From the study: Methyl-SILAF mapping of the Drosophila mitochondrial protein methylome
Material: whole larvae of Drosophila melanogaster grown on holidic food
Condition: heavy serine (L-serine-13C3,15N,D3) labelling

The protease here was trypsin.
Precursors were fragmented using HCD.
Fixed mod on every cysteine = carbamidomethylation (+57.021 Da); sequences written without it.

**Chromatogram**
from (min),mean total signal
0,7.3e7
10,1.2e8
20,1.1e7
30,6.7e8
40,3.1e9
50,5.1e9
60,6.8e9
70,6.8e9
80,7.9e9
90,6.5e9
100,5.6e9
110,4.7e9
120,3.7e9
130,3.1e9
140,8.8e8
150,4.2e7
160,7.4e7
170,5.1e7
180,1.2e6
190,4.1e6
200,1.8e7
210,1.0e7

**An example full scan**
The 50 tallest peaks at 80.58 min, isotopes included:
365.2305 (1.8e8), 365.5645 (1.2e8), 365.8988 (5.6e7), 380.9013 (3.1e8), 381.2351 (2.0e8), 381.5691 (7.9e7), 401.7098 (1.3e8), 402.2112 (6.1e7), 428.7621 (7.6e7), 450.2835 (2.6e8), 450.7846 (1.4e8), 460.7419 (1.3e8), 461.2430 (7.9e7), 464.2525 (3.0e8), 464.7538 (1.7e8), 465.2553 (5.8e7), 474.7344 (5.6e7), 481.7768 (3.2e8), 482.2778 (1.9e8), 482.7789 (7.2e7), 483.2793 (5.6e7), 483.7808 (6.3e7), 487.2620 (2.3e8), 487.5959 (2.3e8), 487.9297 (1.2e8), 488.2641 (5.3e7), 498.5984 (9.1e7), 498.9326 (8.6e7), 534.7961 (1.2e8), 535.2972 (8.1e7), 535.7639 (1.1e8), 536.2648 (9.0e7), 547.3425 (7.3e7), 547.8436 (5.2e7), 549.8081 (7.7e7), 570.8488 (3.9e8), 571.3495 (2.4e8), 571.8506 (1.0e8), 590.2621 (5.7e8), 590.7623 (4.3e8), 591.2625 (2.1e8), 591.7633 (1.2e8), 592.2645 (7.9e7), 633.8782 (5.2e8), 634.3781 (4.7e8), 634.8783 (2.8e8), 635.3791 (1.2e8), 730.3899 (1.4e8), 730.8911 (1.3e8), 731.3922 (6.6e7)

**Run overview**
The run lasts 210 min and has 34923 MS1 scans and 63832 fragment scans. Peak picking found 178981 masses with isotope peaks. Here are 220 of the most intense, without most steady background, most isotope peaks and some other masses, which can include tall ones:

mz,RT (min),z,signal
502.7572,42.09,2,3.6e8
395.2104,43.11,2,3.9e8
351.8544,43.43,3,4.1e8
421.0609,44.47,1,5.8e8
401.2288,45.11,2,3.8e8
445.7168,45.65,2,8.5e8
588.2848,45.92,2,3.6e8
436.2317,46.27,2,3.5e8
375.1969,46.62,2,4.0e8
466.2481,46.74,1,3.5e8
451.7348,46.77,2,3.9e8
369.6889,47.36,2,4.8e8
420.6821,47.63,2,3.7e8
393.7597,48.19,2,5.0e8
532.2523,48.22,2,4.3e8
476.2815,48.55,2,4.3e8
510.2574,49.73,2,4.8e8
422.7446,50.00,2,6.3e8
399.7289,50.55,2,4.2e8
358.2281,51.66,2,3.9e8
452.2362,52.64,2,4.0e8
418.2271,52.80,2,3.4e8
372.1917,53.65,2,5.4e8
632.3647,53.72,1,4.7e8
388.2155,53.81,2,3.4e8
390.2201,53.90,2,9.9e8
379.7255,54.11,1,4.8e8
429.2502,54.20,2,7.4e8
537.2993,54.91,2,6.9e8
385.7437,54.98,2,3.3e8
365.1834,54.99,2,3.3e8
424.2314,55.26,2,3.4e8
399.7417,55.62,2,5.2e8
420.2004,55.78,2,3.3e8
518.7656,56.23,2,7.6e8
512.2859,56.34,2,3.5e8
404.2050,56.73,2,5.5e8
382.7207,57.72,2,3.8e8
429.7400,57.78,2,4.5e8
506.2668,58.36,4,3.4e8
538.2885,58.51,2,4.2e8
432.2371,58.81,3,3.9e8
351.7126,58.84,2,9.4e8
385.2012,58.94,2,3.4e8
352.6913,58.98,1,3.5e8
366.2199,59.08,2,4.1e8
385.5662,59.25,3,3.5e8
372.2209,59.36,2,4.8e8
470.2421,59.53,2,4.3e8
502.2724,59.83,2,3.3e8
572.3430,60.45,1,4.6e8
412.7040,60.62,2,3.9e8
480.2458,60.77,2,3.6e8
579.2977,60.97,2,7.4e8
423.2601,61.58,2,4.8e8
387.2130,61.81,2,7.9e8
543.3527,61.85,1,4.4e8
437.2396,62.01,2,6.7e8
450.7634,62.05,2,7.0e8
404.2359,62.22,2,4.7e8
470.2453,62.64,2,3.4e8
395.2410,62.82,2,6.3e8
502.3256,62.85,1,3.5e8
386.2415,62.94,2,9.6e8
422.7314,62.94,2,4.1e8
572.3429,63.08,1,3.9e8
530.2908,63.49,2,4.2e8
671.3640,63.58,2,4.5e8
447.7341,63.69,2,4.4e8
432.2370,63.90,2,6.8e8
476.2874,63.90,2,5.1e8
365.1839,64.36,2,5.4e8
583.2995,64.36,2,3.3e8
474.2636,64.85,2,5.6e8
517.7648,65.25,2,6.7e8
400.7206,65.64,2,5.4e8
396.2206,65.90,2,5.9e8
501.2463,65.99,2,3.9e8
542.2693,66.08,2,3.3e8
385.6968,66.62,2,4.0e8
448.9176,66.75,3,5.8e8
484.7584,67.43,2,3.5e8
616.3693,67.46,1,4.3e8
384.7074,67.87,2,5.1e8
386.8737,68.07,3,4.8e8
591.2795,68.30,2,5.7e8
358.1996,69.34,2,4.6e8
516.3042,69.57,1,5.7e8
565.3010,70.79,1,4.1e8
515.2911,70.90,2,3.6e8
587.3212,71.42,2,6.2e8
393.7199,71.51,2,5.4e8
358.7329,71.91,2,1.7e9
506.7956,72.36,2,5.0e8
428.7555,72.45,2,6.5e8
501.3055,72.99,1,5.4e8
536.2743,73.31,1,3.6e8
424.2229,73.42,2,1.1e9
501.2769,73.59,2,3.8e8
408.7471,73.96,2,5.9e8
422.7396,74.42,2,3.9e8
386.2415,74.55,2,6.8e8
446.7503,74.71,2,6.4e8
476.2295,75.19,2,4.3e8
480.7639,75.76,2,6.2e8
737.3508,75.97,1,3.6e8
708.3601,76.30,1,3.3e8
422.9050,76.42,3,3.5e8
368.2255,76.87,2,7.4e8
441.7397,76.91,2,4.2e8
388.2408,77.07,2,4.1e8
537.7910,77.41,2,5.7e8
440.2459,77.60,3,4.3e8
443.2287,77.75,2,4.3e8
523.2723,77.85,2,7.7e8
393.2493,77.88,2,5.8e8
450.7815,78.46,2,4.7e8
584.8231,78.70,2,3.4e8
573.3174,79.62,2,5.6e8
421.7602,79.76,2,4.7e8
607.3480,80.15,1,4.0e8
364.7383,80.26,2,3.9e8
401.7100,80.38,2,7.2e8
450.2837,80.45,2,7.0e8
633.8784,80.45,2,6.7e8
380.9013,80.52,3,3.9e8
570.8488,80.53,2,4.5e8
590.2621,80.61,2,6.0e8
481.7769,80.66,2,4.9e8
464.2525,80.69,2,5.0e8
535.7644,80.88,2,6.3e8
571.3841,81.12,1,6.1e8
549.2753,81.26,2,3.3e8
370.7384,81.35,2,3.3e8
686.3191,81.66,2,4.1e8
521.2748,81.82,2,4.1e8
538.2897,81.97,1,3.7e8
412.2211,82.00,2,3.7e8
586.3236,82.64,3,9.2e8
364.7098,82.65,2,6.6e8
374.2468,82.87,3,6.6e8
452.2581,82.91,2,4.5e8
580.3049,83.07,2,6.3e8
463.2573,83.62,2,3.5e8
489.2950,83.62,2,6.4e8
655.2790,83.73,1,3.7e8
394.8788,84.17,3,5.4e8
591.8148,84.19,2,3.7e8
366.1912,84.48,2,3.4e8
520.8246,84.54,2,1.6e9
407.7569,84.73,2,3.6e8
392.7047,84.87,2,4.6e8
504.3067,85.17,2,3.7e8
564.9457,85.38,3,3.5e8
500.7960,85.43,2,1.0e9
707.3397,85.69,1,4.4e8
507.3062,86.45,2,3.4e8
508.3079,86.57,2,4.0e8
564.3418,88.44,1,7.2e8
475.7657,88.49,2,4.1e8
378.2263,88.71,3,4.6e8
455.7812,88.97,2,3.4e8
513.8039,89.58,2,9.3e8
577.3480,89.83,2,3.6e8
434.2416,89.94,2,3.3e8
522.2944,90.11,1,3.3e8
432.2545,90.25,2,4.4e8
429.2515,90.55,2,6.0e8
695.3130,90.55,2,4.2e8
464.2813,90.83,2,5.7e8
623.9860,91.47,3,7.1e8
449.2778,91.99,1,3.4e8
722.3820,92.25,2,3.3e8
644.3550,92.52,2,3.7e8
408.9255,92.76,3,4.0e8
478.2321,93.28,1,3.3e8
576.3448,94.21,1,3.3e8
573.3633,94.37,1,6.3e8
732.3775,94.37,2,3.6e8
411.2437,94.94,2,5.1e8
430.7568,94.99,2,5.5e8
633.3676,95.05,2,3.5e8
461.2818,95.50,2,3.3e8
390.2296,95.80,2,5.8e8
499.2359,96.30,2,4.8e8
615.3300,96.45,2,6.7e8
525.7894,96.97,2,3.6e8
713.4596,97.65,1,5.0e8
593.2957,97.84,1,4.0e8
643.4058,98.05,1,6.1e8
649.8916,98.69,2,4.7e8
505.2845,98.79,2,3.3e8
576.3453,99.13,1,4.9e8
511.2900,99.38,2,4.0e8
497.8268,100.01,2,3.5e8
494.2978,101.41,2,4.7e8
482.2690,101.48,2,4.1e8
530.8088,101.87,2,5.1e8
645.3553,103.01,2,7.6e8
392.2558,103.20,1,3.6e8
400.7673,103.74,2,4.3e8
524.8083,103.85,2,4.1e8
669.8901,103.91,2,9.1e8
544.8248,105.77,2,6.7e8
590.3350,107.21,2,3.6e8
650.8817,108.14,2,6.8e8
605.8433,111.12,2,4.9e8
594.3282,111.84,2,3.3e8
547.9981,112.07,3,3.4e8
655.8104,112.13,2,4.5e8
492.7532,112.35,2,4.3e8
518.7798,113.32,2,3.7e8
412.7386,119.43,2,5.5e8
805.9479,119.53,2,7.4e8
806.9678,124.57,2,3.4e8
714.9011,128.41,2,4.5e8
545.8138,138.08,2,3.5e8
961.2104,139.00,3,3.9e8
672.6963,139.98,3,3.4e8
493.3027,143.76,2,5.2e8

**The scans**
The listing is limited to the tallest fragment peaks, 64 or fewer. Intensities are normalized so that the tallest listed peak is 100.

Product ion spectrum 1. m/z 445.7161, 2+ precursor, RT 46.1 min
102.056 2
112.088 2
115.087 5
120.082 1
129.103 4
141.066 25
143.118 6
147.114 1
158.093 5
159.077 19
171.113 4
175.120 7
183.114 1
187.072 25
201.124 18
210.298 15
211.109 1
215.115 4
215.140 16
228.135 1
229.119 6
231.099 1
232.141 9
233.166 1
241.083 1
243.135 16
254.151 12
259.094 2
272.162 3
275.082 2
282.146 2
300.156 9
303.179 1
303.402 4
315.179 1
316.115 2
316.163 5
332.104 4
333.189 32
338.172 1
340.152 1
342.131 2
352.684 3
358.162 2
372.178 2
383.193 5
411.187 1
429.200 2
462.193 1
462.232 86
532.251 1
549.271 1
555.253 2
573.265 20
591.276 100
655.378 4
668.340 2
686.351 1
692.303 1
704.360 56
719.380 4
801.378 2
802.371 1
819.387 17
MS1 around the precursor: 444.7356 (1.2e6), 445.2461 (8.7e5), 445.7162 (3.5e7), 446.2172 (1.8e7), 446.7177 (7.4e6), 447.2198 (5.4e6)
Best hit: ADLEETGR
Reliability: high
Annotated peaks:
y1+ 175.12
y2+ 232.14
y3+ 333.19
y4+ 462.23
y5+ 591.28
y6+ 704.36
y6++ 352.68
y7+ 819.39
b2+ 187.07
b3+ 300.16
b4+ 429.20
y1-NH3+ 158.09
y2-NH3+ 215.12
y3-H2O+ 315.18
y3-NH3+ 316.16
y5-H2O+ 573.27
y6-H2O+ 686.35
y7-H2O+ 801.38
b3-H2O+ 282.15
b4-H2O+ 411.19
a2+ 159.08
a3+ 272.16
int DL-CO 201.12
int LE-CO 215.14
int DL 229.12
int ET 231.10
int EE-H2O 241.08
int LE 243.14
int EE 259.09
int DLE-H2O 340.15
int DLE 358.16
int LEE 372.18
imm(E) 102.06
imm(R-NH3) 112.09

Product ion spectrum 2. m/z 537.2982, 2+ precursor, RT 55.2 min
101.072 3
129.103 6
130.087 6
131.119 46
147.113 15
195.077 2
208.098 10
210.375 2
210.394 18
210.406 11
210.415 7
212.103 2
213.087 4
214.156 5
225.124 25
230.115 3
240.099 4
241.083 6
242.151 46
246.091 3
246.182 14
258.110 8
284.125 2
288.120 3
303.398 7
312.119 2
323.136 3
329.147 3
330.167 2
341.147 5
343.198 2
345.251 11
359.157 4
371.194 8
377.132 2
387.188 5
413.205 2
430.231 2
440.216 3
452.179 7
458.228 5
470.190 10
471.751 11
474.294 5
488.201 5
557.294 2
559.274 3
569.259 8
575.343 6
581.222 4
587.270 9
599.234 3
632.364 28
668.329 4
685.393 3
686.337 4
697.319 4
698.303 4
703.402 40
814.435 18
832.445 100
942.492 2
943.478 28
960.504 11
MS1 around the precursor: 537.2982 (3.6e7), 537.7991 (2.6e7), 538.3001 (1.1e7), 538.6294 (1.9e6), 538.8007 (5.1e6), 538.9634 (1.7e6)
Best hit: IQEAGTEVVK
Reliability: high
Annotated peaks:
y1+ 147.11
y2+ 246.18
y3+ 345.25
y4+ 474.29
y5+ 575.34
y6+ 632.36
y7+ 703.40
y8+ 832.45
y9+ 960.50
b2+ 242.15
b3+ 371.19
y1-H2O+ 129.10
y1-NH3+ 130.09
y7-H2O+ 685.39
y8-H2O+ 814.44
y9-H2O+ 942.49
y9-NH3+ 943.48
y9-H2O++ 471.75
b2-NH3+ 225.12
a2+ 214.16
a3+ 343.20
int AGT-H2O 212.10
int AGT 230.12
int QE-H2O 240.10
int QE 258.11
int GTE 288.12
int QEA 329.15
int TEV 330.17
int EAGT 359.16
int GTEV 387.19
imm(Q) 101.07

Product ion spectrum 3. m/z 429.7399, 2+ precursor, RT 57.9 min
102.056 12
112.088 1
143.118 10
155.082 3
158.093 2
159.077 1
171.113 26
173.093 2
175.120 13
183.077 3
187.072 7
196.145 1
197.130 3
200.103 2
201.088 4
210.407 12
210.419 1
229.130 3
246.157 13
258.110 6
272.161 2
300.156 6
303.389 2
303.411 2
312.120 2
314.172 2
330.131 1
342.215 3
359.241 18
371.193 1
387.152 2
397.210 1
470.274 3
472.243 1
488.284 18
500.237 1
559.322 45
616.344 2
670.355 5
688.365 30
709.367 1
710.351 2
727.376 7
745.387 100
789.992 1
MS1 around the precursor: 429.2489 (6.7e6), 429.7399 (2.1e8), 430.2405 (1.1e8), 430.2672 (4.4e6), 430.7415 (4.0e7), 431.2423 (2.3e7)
Best hit: LGEAEIAR
Reliability: high
Annotated peaks:
y1+ 175.12
y2+ 246.16
y3+ 359.24
y4+ 488.28
y5+ 559.32
y6+ 688.37
y7+ 745.39
b2+ 171.11
b3+ 300.16
b4+ 371.19
b5+ 500.24
y1-NH3+ 158.09
y2-NH3+ 229.13
y3-NH3+ 342.22
y4-H2O+ 470.27
y6-H2O+ 670.36
y7-H2O+ 727.38
a2+ 143.12
a3+ 272.16
a5+ 472.24
int GE-CO 159.08
int EA-CO 173.09
int EA-H2O 183.08
int GE 187.07
int EA 201.09
int GEA 258.11
int EAE-H2O 312.12
int AEI 314.17
int EAE 330.13
int GEAE 387.15
imm(E) 102.06
imm(R-NH3) 112.09

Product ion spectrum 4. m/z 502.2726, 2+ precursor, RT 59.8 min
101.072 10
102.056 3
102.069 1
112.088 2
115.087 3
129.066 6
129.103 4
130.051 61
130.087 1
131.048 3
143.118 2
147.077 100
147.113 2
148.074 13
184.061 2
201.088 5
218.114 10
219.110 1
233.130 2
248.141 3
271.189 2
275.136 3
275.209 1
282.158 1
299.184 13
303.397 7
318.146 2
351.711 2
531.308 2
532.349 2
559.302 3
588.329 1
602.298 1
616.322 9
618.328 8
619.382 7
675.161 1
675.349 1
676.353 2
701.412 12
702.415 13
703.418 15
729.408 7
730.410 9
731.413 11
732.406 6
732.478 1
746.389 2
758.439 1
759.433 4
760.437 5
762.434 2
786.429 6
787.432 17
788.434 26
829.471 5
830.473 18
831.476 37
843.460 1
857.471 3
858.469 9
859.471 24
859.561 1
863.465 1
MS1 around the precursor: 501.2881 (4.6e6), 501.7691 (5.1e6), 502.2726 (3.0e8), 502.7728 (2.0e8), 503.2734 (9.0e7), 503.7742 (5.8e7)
Best hit: AARPYGIGAQ
Reliability: high
Annotated peaks:
y1+ 147.08
y2+ 218.11
y3+ 275.14
b3+ 299.18
b5+ 559.30
b6+ 616.32
b7+ 729.41
b8+ 786.43
b9+ 857.47
y1-H2O+ 129.07
y1-NH3+ 130.05
y2-NH3+ 201.09
b3-NH3+ 282.16
a2+ 115.09
a3+ 271.19
a5+ 531.31
a6+ 588.33
a7+ 701.41
a8+ 758.44
a9+ 829.47
int PYG 318.15
imm(Q) 101.07
imm(R-NH3) 112.09

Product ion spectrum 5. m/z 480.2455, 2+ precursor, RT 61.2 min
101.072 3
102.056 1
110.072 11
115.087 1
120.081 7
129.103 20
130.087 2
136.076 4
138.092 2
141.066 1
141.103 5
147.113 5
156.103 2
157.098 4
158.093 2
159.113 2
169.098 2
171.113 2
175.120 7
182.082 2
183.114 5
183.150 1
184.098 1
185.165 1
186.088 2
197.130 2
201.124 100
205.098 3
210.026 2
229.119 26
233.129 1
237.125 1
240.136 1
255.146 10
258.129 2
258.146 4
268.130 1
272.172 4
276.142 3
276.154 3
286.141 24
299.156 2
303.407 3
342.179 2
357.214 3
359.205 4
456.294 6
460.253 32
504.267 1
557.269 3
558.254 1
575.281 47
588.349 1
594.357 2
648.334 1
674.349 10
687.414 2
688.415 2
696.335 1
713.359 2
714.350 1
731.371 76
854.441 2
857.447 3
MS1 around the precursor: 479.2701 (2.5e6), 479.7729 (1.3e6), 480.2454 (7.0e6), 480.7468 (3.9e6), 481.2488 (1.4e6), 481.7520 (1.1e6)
Best hit: DLGVDTSPR
Reliability: high
Annotated peaks:
y1+ 175.12
y2+ 272.17
y3+ 359.21
y4+ 460.25
y5+ 575.28
y6+ 674.35
y7+ 731.37
b2+ 229.12
b3+ 286.14
y1-NH3+ 158.09
y2-NH3+ 255.15
y3-NH3+ 342.18
y5-H2O+ 557.27
y5-NH3+ 558.25
y7-H2O+ 713.36
y7-NH3+ 714.35
b3-H2O+ 268.13
a2+ 201.12
a3+ 258.15
int GV-CO 129.10
int GV 157.10
int LG 171.11

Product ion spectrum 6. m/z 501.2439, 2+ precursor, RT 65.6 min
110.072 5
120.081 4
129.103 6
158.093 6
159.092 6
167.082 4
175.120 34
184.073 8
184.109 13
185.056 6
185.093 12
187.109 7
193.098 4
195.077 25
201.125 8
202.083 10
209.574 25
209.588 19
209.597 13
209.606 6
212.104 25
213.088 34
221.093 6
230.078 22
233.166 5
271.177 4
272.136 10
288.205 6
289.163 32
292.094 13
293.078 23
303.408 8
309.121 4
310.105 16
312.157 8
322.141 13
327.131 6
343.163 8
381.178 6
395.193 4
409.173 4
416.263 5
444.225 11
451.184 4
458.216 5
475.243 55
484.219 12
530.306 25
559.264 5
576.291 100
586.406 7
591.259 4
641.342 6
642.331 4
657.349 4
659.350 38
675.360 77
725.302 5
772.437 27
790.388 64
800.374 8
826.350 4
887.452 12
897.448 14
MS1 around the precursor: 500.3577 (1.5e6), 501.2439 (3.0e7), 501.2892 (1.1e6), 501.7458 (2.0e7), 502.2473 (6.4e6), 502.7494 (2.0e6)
Best hit: NPDVTWNR
Reliability: high
Annotated peaks:
y1+ 175.12
y2+ 289.16
y3+ 475.24
y4+ 576.29
y5+ 675.36
y6+ 790.39
y7++ 444.23
b2+ 212.10
b3+ 327.13
y1-NH3+ 158.09
y2-NH3+ 272.14
y3-NH3+ 458.22
y4-NH3+ 559.26
y5-H2O+ 657.35
b2-NH3+ 195.08
b3-H2O+ 309.12
b3-NH3+ 310.11
b4-NH3+ 409.17
a2+ 184.11
int PD-CO 185.09
int VT 201.13
int PD 213.09
int PDV 312.16
imm(W) 159.09
Probable second peptide in the scan: NDLENQLR (2+), giving b2+ 230.08, y2+ 288.21, b3+ 343.16, y3+ 416.26, y4+ 530.31, y5+ 659.35, y6+ 772.44

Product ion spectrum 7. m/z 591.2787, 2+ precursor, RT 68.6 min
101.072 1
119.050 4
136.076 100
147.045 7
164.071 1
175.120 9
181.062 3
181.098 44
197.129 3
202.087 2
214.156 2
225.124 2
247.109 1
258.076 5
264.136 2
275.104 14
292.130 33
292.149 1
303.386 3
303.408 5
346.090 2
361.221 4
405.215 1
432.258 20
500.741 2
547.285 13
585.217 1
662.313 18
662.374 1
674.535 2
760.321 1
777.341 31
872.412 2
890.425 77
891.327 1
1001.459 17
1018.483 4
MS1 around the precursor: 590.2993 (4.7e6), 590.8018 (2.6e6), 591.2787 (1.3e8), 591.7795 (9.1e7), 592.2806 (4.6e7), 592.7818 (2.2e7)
Best hit: YQLDDDASVR
Reliability: high
Annotated peaks:
y1+ 175.12
y3+ 361.22
y4+ 432.26
y5+ 547.29
y6+ 662.31
y7+ 777.34
y8+ 890.43
y9+ 1018.48
b2+ 292.13
b3+ 405.22
y7-NH3+ 760.32
y8-H2O+ 872.41
y9-NH3+ 1001.46
y9-H2O++ 500.74
b2-NH3+ 275.10
a2+ 264.14
int DDD 346.09
imm(Q) 101.07
imm(Y) 136.08

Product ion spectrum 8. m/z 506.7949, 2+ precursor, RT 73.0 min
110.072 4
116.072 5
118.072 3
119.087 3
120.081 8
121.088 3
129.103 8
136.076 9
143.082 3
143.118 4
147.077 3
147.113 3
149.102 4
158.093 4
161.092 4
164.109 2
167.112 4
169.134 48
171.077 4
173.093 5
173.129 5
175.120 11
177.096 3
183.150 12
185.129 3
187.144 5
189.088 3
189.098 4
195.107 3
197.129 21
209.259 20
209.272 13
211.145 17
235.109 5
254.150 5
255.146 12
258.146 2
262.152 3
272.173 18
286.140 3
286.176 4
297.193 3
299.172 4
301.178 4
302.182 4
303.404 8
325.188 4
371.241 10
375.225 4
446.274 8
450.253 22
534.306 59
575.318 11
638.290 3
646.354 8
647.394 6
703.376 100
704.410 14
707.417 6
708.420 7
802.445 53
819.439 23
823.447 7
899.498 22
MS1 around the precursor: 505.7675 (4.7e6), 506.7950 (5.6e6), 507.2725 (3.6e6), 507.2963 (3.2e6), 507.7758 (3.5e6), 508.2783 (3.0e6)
Best hit: IPVGAETLGR
Reliability: high
Annotated peaks:
y1+ 175.12
y4+ 446.27
y5+ 575.32
y6+ 646.35
y7+ 703.38
y8+ 802.45
y9+ 899.50
y9++ 450.25
b2+ 211.15
y1-NH3+ 158.09
a2+ 183.15
int PVG 254.15
int PVGA 325.19

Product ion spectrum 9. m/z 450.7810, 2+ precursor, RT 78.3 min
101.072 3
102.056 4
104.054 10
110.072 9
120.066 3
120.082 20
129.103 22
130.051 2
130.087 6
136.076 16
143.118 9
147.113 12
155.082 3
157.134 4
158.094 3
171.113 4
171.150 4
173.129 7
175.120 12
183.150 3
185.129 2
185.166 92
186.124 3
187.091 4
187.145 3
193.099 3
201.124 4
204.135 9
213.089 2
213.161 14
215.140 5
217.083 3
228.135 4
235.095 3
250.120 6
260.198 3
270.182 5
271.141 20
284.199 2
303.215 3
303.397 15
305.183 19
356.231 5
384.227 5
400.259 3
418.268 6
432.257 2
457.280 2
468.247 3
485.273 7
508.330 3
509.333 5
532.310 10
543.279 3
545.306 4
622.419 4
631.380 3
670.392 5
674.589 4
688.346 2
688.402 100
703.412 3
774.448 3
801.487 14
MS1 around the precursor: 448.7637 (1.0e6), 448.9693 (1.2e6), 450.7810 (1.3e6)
Best hit: VIGVNLTGK
Reliability: high
Annotated peaks:
y1+ 147.11
y2+ 204.14
y3+ 305.18
y4+ 418.27
y5+ 532.31
y6+ 631.38
y7+ 688.40
y8+ 801.49
b2+ 213.16
b3+ 270.18
y1-H2O+ 129.10
y1-NH3+ 130.09
y2-H2O+ 186.12
y4-H2O+ 400.26
y4-NH3++ 201.12
y7-H2O+ 670.39
a2+ 185.17
int IG-CO 143.12
int IG 171.11
int LT-CO 187.15
int LT 215.14
int NL 228.14
int GVN 271.14
int IGVN 384.23

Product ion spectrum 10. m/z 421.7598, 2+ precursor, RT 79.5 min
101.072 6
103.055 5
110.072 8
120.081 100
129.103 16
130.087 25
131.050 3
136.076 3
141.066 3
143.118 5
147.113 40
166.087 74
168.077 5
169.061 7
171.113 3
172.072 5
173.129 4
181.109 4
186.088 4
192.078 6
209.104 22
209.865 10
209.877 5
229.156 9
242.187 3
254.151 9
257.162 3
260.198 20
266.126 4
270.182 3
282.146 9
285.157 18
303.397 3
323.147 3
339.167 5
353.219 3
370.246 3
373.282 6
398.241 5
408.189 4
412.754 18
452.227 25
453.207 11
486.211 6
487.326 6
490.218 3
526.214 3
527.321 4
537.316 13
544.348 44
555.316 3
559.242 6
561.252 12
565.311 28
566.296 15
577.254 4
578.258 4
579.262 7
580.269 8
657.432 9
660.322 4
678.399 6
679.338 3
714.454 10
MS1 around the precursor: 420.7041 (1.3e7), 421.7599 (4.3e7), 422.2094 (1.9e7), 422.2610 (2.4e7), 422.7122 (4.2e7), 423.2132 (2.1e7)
Best hit: QGLGNIIK
Reliability: high
Annotated peaks:
y1+ 147.11
y2+ 260.20
y3+ 373.28
y4+ 487.33
y5+ 544.35
y6+ 657.43
y7+ 714.45
b2+ 186.09
y1-H2O+ 129.10
y1-NH3+ 130.09
y2-H2O+ 242.19
y5-NH3+ 527.32
b2-H2O+ 168.08
b2-NH3+ 169.06
b3-NH3+ 282.15
b4-NH3+ 339.17
b5-H2O+ 452.23
b5-NH3+ 453.21
b6-H2O+ 565.31
b6-NH3+ 566.30
b7-H2O+ 678.40
a1+ 101.07
precursor-H2O++ 412.75
int GL-CO 143.12
int GL 171.11
int GN 172.07
int LGN 285.16
int LGNI 398.24

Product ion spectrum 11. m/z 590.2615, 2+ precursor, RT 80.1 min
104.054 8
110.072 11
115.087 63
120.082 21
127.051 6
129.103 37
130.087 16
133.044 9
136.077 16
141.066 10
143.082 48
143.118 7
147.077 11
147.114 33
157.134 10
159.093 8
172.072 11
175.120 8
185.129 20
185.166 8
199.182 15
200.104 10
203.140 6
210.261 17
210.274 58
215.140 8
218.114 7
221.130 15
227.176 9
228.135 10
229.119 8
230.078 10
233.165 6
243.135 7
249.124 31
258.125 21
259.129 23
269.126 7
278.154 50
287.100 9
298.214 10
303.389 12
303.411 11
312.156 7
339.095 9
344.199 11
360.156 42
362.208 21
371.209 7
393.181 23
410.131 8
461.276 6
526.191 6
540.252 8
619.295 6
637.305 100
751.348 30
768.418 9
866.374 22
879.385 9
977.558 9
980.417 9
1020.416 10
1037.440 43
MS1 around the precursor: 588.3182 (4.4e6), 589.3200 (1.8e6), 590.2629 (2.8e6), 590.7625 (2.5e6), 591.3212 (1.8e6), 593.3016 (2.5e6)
Best hit: AAGNDNPFDMK
Reliability: high
Annotated peaks:
y1+ 147.11
y2+ 278.15
y3+ 393.18
y4+ 540.25
y5+ 637.31
y6+ 751.35
y7+ 866.37
y8+ 980.42
y9+ 1037.44
b2+ 143.08
b3+ 200.10
y1-H2O+ 129.10
y1-NH3+ 130.09
y5-H2O+ 619.30
y9-NH3+ 1020.42
b6-NH3+ 526.19
a2+ 115.09
int GN 172.07
int ND 230.08
int GND 287.10
int PFD 360.16
imm(M) 104.05
imm(F) 120.08

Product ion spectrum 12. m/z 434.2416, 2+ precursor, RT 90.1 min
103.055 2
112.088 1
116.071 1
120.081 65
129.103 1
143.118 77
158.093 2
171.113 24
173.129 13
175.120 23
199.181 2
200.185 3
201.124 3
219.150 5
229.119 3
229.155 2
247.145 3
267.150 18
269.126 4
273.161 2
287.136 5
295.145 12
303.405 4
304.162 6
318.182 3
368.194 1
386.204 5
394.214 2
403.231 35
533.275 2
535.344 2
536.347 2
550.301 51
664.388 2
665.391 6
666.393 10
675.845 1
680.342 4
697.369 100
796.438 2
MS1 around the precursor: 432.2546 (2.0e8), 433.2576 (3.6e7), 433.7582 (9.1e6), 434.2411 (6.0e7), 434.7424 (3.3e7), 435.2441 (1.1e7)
Best hit: AVFFVER
Reliability: high
Annotated peaks:
y1+ 175.12
y2+ 304.16
y3+ 403.23
y4+ 550.30
y5+ 697.37
y6+ 796.44
b2+ 171.11
b3+ 318.18
y1-NH3+ 158.09
y2-NH3+ 287.14
y3-NH3+ 386.20
y4-NH3+ 533.28
y5-NH3+ 680.34
a2+ 143.12
int VE-CO 201.12
int VF-CO 219.15
int VE 229.12
int VF 247.15
int FF-CO 267.15
int FF 295.15
int VFF 394.21
imm(R-NH3) 112.09
imm(F) 120.08

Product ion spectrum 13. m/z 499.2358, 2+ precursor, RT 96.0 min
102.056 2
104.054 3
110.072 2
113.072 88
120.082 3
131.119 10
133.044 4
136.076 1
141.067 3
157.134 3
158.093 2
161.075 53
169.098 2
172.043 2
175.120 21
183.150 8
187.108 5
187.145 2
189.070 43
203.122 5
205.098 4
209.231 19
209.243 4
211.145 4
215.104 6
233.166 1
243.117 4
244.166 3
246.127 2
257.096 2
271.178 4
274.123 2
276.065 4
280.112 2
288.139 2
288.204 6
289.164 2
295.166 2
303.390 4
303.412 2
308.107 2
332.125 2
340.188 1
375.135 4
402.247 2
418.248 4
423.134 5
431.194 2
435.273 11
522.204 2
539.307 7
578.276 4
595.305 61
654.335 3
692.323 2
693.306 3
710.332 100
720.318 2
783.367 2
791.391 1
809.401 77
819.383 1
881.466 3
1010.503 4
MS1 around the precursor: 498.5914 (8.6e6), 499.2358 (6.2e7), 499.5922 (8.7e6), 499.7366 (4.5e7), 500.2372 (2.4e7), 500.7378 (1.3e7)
Best hit: GMVDCFIR
Reliability: high
Annotated peaks:
y1+ 175.12
y2+ 288.20
y3+ 435.27
y4+ 595.31
y5+ 710.33
y6+ 809.40
b2+ 189.07
b3+ 288.14
y1-NH3+ 158.09
y2-NH3+ 271.18
y3-NH3+ 418.25
y4-NH3+ 578.28
y5-H2O+ 692.32
y5-NH3+ 693.31
y6-H2O+ 791.39
a2+ 161.08
int VD-CO 187.11
int VD 215.10
int DC 276.07
int CF-CO 280.11
int CF 308.11
int VDC 375.14
int DCF 423.13
int VDCF 522.20
imm(M) 104.05
imm(F) 120.08
imm(C(cam)) 133.04

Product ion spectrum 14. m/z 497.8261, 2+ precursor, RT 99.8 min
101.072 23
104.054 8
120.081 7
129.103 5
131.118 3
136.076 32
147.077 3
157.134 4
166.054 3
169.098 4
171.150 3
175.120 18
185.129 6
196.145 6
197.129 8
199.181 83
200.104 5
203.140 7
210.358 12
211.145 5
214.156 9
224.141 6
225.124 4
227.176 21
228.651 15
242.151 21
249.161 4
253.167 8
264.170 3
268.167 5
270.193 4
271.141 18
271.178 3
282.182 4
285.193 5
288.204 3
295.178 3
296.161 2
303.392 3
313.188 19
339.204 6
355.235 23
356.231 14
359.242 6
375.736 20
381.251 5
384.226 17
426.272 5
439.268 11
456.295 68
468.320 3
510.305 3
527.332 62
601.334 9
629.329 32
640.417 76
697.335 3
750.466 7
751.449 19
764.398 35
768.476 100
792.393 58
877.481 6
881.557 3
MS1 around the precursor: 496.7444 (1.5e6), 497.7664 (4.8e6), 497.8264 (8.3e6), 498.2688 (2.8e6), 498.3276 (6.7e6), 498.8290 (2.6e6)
Best hit: LIQLAPALR
Reliability: high
Annotated peaks:
y1+ 175.12
y2+ 288.20
y3+ 359.24
y4+ 456.30
y4++ 228.65
y5+ 527.33
y5++ 264.17
y6+ 640.42
y7+ 768.48
y8+ 881.56
b2+ 227.18
b3+ 355.24
b4+ 468.32
y2-H2O+ 270.19
y2-NH3+ 271.18
y4-NH3+ 439.27
y5-NH3+ 510.31
y7-NH3+ 751.45
a2+ 199.18
int LA-CO 157.13
int AP 169.10
int LA 185.13
int IQ-CO 214.16
int IQ 242.15
int LAP 282.18
int QLA 313.19
int IQLA 426.27
imm(Q) 101.07

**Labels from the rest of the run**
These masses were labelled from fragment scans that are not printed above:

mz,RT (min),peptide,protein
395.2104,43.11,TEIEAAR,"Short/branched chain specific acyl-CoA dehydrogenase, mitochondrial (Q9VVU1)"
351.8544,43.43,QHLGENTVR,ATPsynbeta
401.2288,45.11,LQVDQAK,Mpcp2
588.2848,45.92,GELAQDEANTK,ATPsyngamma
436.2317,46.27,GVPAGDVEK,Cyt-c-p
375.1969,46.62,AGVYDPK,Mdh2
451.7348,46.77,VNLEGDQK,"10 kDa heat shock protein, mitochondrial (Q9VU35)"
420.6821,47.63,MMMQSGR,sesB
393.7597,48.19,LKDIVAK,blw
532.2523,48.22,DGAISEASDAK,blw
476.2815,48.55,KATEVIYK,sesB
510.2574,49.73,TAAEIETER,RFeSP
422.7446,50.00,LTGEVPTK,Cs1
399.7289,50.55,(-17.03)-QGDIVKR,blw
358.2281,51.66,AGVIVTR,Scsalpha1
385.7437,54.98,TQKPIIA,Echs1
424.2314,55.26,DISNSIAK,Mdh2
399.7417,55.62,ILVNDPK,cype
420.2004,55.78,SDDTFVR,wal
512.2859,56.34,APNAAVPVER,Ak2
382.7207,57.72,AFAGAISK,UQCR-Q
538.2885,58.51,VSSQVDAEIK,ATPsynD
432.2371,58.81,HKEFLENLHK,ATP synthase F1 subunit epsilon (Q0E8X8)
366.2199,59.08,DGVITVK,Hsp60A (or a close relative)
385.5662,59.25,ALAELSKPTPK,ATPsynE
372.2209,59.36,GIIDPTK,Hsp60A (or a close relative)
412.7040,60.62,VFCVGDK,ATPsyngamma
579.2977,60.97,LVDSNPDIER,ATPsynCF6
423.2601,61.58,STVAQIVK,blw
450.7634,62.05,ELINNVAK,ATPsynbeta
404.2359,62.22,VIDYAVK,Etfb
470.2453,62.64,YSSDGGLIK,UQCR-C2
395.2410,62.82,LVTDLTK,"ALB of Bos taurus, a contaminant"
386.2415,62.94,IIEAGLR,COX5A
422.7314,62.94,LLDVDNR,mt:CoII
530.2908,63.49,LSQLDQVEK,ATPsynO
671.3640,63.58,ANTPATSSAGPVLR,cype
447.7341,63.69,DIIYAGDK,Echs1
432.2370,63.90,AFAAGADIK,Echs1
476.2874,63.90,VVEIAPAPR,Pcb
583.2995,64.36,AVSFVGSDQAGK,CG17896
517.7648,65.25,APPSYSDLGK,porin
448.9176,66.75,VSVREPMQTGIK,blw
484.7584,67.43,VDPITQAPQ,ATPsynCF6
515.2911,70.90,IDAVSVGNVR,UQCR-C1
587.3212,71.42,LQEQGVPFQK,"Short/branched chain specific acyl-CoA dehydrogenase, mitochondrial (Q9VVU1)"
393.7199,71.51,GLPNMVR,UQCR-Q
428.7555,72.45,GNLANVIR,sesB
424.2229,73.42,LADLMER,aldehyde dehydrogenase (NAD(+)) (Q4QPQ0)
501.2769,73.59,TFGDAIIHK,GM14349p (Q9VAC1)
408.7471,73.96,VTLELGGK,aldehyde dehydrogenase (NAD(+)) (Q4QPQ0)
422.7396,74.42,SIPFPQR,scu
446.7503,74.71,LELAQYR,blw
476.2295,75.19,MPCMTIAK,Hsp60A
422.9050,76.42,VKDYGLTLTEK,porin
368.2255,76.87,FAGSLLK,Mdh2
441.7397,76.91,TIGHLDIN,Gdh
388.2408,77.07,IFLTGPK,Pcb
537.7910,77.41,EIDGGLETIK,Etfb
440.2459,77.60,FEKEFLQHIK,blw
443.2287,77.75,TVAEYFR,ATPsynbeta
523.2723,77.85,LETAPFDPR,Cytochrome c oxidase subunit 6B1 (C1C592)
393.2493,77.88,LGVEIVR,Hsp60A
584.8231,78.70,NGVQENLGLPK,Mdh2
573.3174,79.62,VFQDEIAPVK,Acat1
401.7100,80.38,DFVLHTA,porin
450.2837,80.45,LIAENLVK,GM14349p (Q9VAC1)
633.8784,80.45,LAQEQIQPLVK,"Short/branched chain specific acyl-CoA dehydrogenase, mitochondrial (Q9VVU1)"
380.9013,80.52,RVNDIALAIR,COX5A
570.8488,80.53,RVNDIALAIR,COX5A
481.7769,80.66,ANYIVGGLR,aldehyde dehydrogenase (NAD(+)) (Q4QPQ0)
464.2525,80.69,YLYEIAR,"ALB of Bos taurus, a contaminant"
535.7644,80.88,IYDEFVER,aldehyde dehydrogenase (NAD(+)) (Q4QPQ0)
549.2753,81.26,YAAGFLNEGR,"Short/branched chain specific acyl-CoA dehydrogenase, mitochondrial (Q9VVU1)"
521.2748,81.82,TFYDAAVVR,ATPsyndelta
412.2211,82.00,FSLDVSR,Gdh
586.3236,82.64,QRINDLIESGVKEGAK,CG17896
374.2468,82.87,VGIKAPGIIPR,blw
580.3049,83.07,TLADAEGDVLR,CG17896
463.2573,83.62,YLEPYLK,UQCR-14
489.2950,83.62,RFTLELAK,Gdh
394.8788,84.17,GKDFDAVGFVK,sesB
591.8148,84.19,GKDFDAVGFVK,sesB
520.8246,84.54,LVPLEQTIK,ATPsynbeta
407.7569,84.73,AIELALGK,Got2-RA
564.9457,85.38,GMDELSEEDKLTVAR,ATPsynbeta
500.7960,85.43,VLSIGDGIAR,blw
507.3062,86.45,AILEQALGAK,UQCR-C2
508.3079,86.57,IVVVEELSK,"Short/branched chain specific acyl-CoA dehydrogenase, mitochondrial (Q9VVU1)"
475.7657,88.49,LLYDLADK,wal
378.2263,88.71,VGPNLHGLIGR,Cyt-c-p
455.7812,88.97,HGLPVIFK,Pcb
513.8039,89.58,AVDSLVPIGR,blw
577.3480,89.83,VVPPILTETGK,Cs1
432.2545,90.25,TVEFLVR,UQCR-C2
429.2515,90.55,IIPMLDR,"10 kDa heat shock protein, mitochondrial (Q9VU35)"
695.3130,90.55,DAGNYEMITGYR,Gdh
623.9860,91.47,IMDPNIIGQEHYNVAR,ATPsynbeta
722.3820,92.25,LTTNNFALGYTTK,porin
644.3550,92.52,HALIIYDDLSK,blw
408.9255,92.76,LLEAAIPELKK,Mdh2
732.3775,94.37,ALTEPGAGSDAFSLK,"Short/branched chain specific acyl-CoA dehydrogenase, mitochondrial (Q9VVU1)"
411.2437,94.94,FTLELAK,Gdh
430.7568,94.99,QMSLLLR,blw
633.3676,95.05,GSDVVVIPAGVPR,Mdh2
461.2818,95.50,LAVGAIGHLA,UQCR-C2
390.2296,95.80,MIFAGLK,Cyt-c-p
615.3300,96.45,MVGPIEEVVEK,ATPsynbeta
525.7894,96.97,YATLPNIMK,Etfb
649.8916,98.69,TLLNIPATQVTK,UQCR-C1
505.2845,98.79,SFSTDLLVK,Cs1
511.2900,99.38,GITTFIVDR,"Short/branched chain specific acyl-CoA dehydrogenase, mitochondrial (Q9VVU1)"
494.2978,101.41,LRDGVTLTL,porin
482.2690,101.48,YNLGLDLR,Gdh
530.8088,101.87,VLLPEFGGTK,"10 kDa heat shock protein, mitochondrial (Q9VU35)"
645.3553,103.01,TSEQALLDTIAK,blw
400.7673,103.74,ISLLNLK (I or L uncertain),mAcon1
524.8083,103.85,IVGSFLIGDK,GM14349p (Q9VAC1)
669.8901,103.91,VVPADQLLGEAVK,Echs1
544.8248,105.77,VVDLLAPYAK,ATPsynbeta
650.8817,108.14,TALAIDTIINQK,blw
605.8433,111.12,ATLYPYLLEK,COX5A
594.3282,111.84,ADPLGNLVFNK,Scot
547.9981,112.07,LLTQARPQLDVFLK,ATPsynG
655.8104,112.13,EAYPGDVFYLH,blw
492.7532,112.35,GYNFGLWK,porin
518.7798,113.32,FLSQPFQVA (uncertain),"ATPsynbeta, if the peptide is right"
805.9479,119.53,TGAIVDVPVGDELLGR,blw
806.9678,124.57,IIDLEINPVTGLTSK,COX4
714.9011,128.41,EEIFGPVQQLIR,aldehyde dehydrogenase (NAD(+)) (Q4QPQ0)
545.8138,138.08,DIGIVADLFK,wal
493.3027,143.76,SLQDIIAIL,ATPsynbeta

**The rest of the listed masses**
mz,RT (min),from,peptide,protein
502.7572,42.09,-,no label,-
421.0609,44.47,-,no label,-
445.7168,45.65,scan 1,ADLEETGR,blw
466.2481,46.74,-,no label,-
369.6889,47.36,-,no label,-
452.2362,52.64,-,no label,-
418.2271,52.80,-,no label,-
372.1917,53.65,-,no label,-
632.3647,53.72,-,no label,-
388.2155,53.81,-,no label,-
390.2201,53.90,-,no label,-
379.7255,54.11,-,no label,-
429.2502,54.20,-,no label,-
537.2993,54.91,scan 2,IQEAGTEVVK,Mdh2
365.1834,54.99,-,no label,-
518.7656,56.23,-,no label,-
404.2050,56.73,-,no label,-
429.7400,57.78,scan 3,LGEAEIAR,UQCR-C1
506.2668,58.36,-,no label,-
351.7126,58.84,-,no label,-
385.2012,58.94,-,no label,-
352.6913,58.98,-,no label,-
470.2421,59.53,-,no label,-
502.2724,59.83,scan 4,AARPYGIGAQ,ATPsyngamma
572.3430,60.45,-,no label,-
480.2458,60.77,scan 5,DLGVDTSPR,Etfb
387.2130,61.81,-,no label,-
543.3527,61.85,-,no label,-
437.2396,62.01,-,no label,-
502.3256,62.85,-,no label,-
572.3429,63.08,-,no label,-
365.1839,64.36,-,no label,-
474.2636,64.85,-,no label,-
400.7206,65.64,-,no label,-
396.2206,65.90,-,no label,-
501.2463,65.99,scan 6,NPDVTWNR,ND-MLRQ
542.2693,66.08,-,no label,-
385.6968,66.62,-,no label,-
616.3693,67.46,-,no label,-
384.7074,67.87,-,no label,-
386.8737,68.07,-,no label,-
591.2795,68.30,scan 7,YQLDDDASVR,porin
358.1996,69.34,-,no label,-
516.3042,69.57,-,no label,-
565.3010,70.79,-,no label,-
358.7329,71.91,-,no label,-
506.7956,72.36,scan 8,IPVGAETLGR,ATPsynbeta
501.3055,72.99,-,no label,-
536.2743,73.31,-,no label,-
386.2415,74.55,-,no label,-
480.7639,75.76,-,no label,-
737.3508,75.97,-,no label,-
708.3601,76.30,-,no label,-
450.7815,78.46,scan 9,VIGVNLTGK,mAcon1
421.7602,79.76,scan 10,QGLGNIIK,ATPsynG
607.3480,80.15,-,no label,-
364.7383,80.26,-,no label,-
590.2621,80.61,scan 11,AAGNDNPFDMK,COX5B
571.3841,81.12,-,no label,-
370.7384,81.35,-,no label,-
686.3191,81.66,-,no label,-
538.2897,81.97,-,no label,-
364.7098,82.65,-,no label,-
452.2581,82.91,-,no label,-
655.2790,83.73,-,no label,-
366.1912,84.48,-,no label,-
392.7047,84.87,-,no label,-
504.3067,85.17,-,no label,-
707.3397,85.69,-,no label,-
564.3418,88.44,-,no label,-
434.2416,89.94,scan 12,AVFFVER,Phb2
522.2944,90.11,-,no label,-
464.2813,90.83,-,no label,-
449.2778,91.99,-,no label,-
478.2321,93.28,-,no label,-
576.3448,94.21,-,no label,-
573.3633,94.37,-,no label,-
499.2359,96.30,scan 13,GMVDCFIR,sesB
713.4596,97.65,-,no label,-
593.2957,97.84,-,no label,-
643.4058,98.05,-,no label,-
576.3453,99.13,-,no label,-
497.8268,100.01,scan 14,LIQLAPALR,Sod2
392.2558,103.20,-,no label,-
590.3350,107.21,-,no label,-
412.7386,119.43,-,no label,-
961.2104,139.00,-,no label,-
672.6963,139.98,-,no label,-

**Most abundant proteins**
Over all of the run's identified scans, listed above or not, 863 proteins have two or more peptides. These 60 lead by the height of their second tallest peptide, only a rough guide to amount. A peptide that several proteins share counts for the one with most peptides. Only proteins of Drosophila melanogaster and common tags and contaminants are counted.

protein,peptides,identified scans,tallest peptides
"ATP synthase subunit alpha, mitochondrial (blw, P35381)",91,284,1.4e9 1.0e9 9.3e8
"ATP synthase subunit beta, mitochondrial (ATPsynbeta, Q05825)",121,274,1.6e9 9.4e8 9.0e8
"Malate dehydrogenase, mitochondrial (Mdh2, Q9VEB1)",70,120,7.4e8 6.9e8 4.0e8
"Probable enoyl-CoA hydratase, mitochondrial (Echs1, Q7JR58)",64,108,9.1e8 6.8e8 4.4e8
"Voltage-dependent anion-selective channel (porin, Q94920)",74,126,7.2e8 6.7e8 5.7e8
"ADP,ATP carrier protein (sesB, Q26365)",64,118,1.3e9 6.5e8 5.4e8
"Albumin (ALB, P02769, Bos taurus), a common contaminant",119,202,7.3e8 6.3e8 5.6e8
aldehyde dehydrogenase (NAD(+)) (Q4QPQ0),89,142,1.1e9 6.3e8 5.9e8
"Probable methylmalonate-semialdehyde/malonate-semialdehyde dehydrogenase [acylating], mitochondrial (CG17896, Q7KW39)",78,125,9.2e8 6.3e8 3.3e8
"Short/branched chain specific acyl-CoA dehydrogenase, mitochondrial (GH07925p, Q9VVU1)",90,152,6.7e8 6.2e8 4.0e8
"Glutamate dehydrogenase, mitochondrial (Gdh, P54385)",112,200,6.4e8 5.1e8 4.2e8
"Heat shock protein 60A (Hsp60A, O02649)",100,166,5.8e8 5.1e8 4.8e8
"10 kDa heat shock protein, mitochondrial (Dmel\CG11267, Q9VU35)",16,38,6.0e8 5.1e8 3.9e8
"Cytochrome c oxidase subunit 5A, mitochondrial (COX5A, Q94514)",20,64,9.6e8 4.9e8 4.5e8
"Electron transfer flavoprotein subunit beta (Etfb, Q8MR58)",42,63,5.7e8 4.7e8 3.6e8
"Cytochrome c-2 (Cyt-c-p, P84029)",24,50,5.8e8 4.6e8 3.5e8
"Mitochondrial-processing peptidase subunit beta (UQCR-C1, Q9VFF0)",72,111,4.7e8 4.5e8 3.6e8
"Cyclope, isoform A (cype, Q9VMS1)",18,26,5.2e8 4.5e8 9.4e7
"Aconitate hydratase, mitochondrial (mAcon1, Q9VIE8)",130,203,4.7e8 4.3e8 2.8e8
"Pyruvate carboxylase (Pcb, Q0E9E2)",145,223,5.1e8 4.1e8 3.4e8
"GM14349p (anon-WO0153538.36, Q9VAC1)",75,130,7.0e8 4.1e8 3.8e8
"Cytochrome b-c1 complex subunit 8 (UQCR-Q, Q9VVH5)",10,14,5.4e8 3.8e8 2.3e8
"Probable citrate synthase, mitochondrial (Cs1, Q9W401)",57,109,6.3e8 3.6e8 3.3e8
"ATP synthase subunit gamma, mitochondrial (ATPsyngamma, O01666)",41,63,3.9e8 3.6e8 3.3e8
"LD07532p (wal, Q7KLW5)",43,68,4.1e8 3.5e8 3.3e8
"ATP synthase-coupling factor 6, mitochondrial (ATPsynCF6, Q24407)",19,37,7.4e8 3.5e8 1.8e8
"AT02348p (UQCR-C2, Q9VV75)",78,114,4.4e8 3.4e8 3.4e8
"ATP synthase subunit g (ATPsynG, Q9VKM3)",12,25,4.7e8 3.4e8 3.0e8
"Acetyl-CoA acetyltransferase 1, isoform A (Acat1, Q9W3N9)",62,78,5.6e8 3.3e8 1.8e8
"Cytochrome c oxidase subunit 6B1 (CG14235-RA, C1C592)",15,31,7.7e8 3.1e8 1.7e8
"Cytochrome c oxidase subunit 4 (COX4, Q9VIQ8)",19,38,3.4e8 3.0e8 2.8e8
"ATP synthase subunit O, mitochondrial (ATPsynO, Q24439)",47,74,4.2e8 2.9e8 2.7e8
"ATP synthase subunit d, mitochondrial (ATPsynD, Q24251)",31,66,4.2e8 2.9e8 2.2e8
"ATP synthase F1 subunit epsilon (BcDNA:RE33866, Q0E8X8)",31,38,3.9e8 2.9e8 2.5e8
"NADH-ubiquinone oxidoreductase 75 kDa subunit, mitochondrial (ND-75, Q94511)",67,87,3.1e8 2.8e8 1.6e8
"Heat shock 70 kDa protein cognate 5 (Hsc70-5, P29845)",83,108,3.2e8 2.7e8 2.5e8
"Aspartate aminotransferase (Got2-RA, H5V866)",62,87,3.6e8 2.7e8 2.7e8
"Phosphate carrier protein, mitochondrial (Mpcp2, Q9XZE4)",39,57,3.8e8 2.7e8 1.9e8
"Citrate transport protein (sea, Q7KSQ0)",36,53,2.9e8 2.7e8 2.6e8
"Cytochrome c oxidase subunit 2 (mt:CoII, P00408)",7,9,4.1e8 2.7e8 2.6e8
"Succinyl-CoA:3-ketoacid-coenzyme A transferase, mitochondrial (Scot, Q9W058)",60,87,3.3e8 2.6e8 2.4e8
"dihydrolipoyllysine-residue acetyltransferase (Dlat, Q9VM14)",43,63,3.2e8 2.6e8 2.3e8
"3-hydroxyisobutyrate dehydrogenase, mitochondrial (Hibadh, Q9V8M5)",57,86,2.7e8 2.5e8 2.4e8
"Cytochrome c oxidase subunit 7A, mitochondrial (COX7A, Q9VHS2)",18,26,2.7e8 2.5e8 1.2e8
"ATP synthase F(0) complex subunit e, mitochondrial (ATPsynE, O77134)",8,12,3.5e8 2.5e8 5.6e7
"RH49324p (COX5B, Q86NN8)",14,32,6.0e8 2.3e8 1.7e8
"Cytochrome c1, heme protein, mitochondrial (Cyt-c1, Q9VRL0)",29,48,2.4e8 2.2e8 2.2e8
"Prohibitin (Phb2, A8DYI6)",30,42,3.3e8 2.2e8 1.7e8
"Dihydrolipoyl dehydrogenase (Dld, Q9VVL7)",66,92,2.5e8 2.1e8 1.9e8
"HL08109p (Acaa, Q9VL70)",61,85,1.9e8 1.9e8 1.8e8
"Medium-chain specific acyl-CoA dehydrogenase, mitochondrial (Mcad, Q9VSA3)",49,62,2.3e8 1.9e8 1.8e8
"3-hydroxyacyl-CoA dehydrogenase type-2 (scu, O18404)",38,57,3.9e8 1.9e8 1.6e8
"RH24570p (CG2907, Q8IGG7)",28,40,2.8e8 1.9e8 1.0e8
"Cytochrome b-c1 complex subunit Rieske, mitochondrial (RFeSP, Q9VQ29)",21,25,4.8e8 1.9e8 1.6e8
"Probable isocitrate dehydrogenase [NAD] subunit alpha, mitochondrial (Idh3a, Q9VWH4)",39,57,2.5e8 1.8e8 1.8e8
"NADH dehydrogenase [ubiquinone] 1 alpha subcomplex subunit 10, mitochondrial (ND-42, P91929)",30,42,2.2e8 1.8e8 1.1e8
"fumarate hydratase (Fum1, Q8SXM1)",49,58,1.7e8 1.7e8 1.6e8
"ATP synthase subunit b, mitochondrial (ATPsynB, Q94516)",39,54,2.5e8 1.7e8 1.4e8
"Pyruvate dehydrogenase E1 component subunit beta, mitochondrial (Pdhb, Q7K5K3)",35,49,1.9e8 1.7e8 1.4e8
"(S)-3-amino-2-methylpropionate transaminase (Gabat, Q8MYV0)",49,75,2.2e8 1.6e8 1.5e8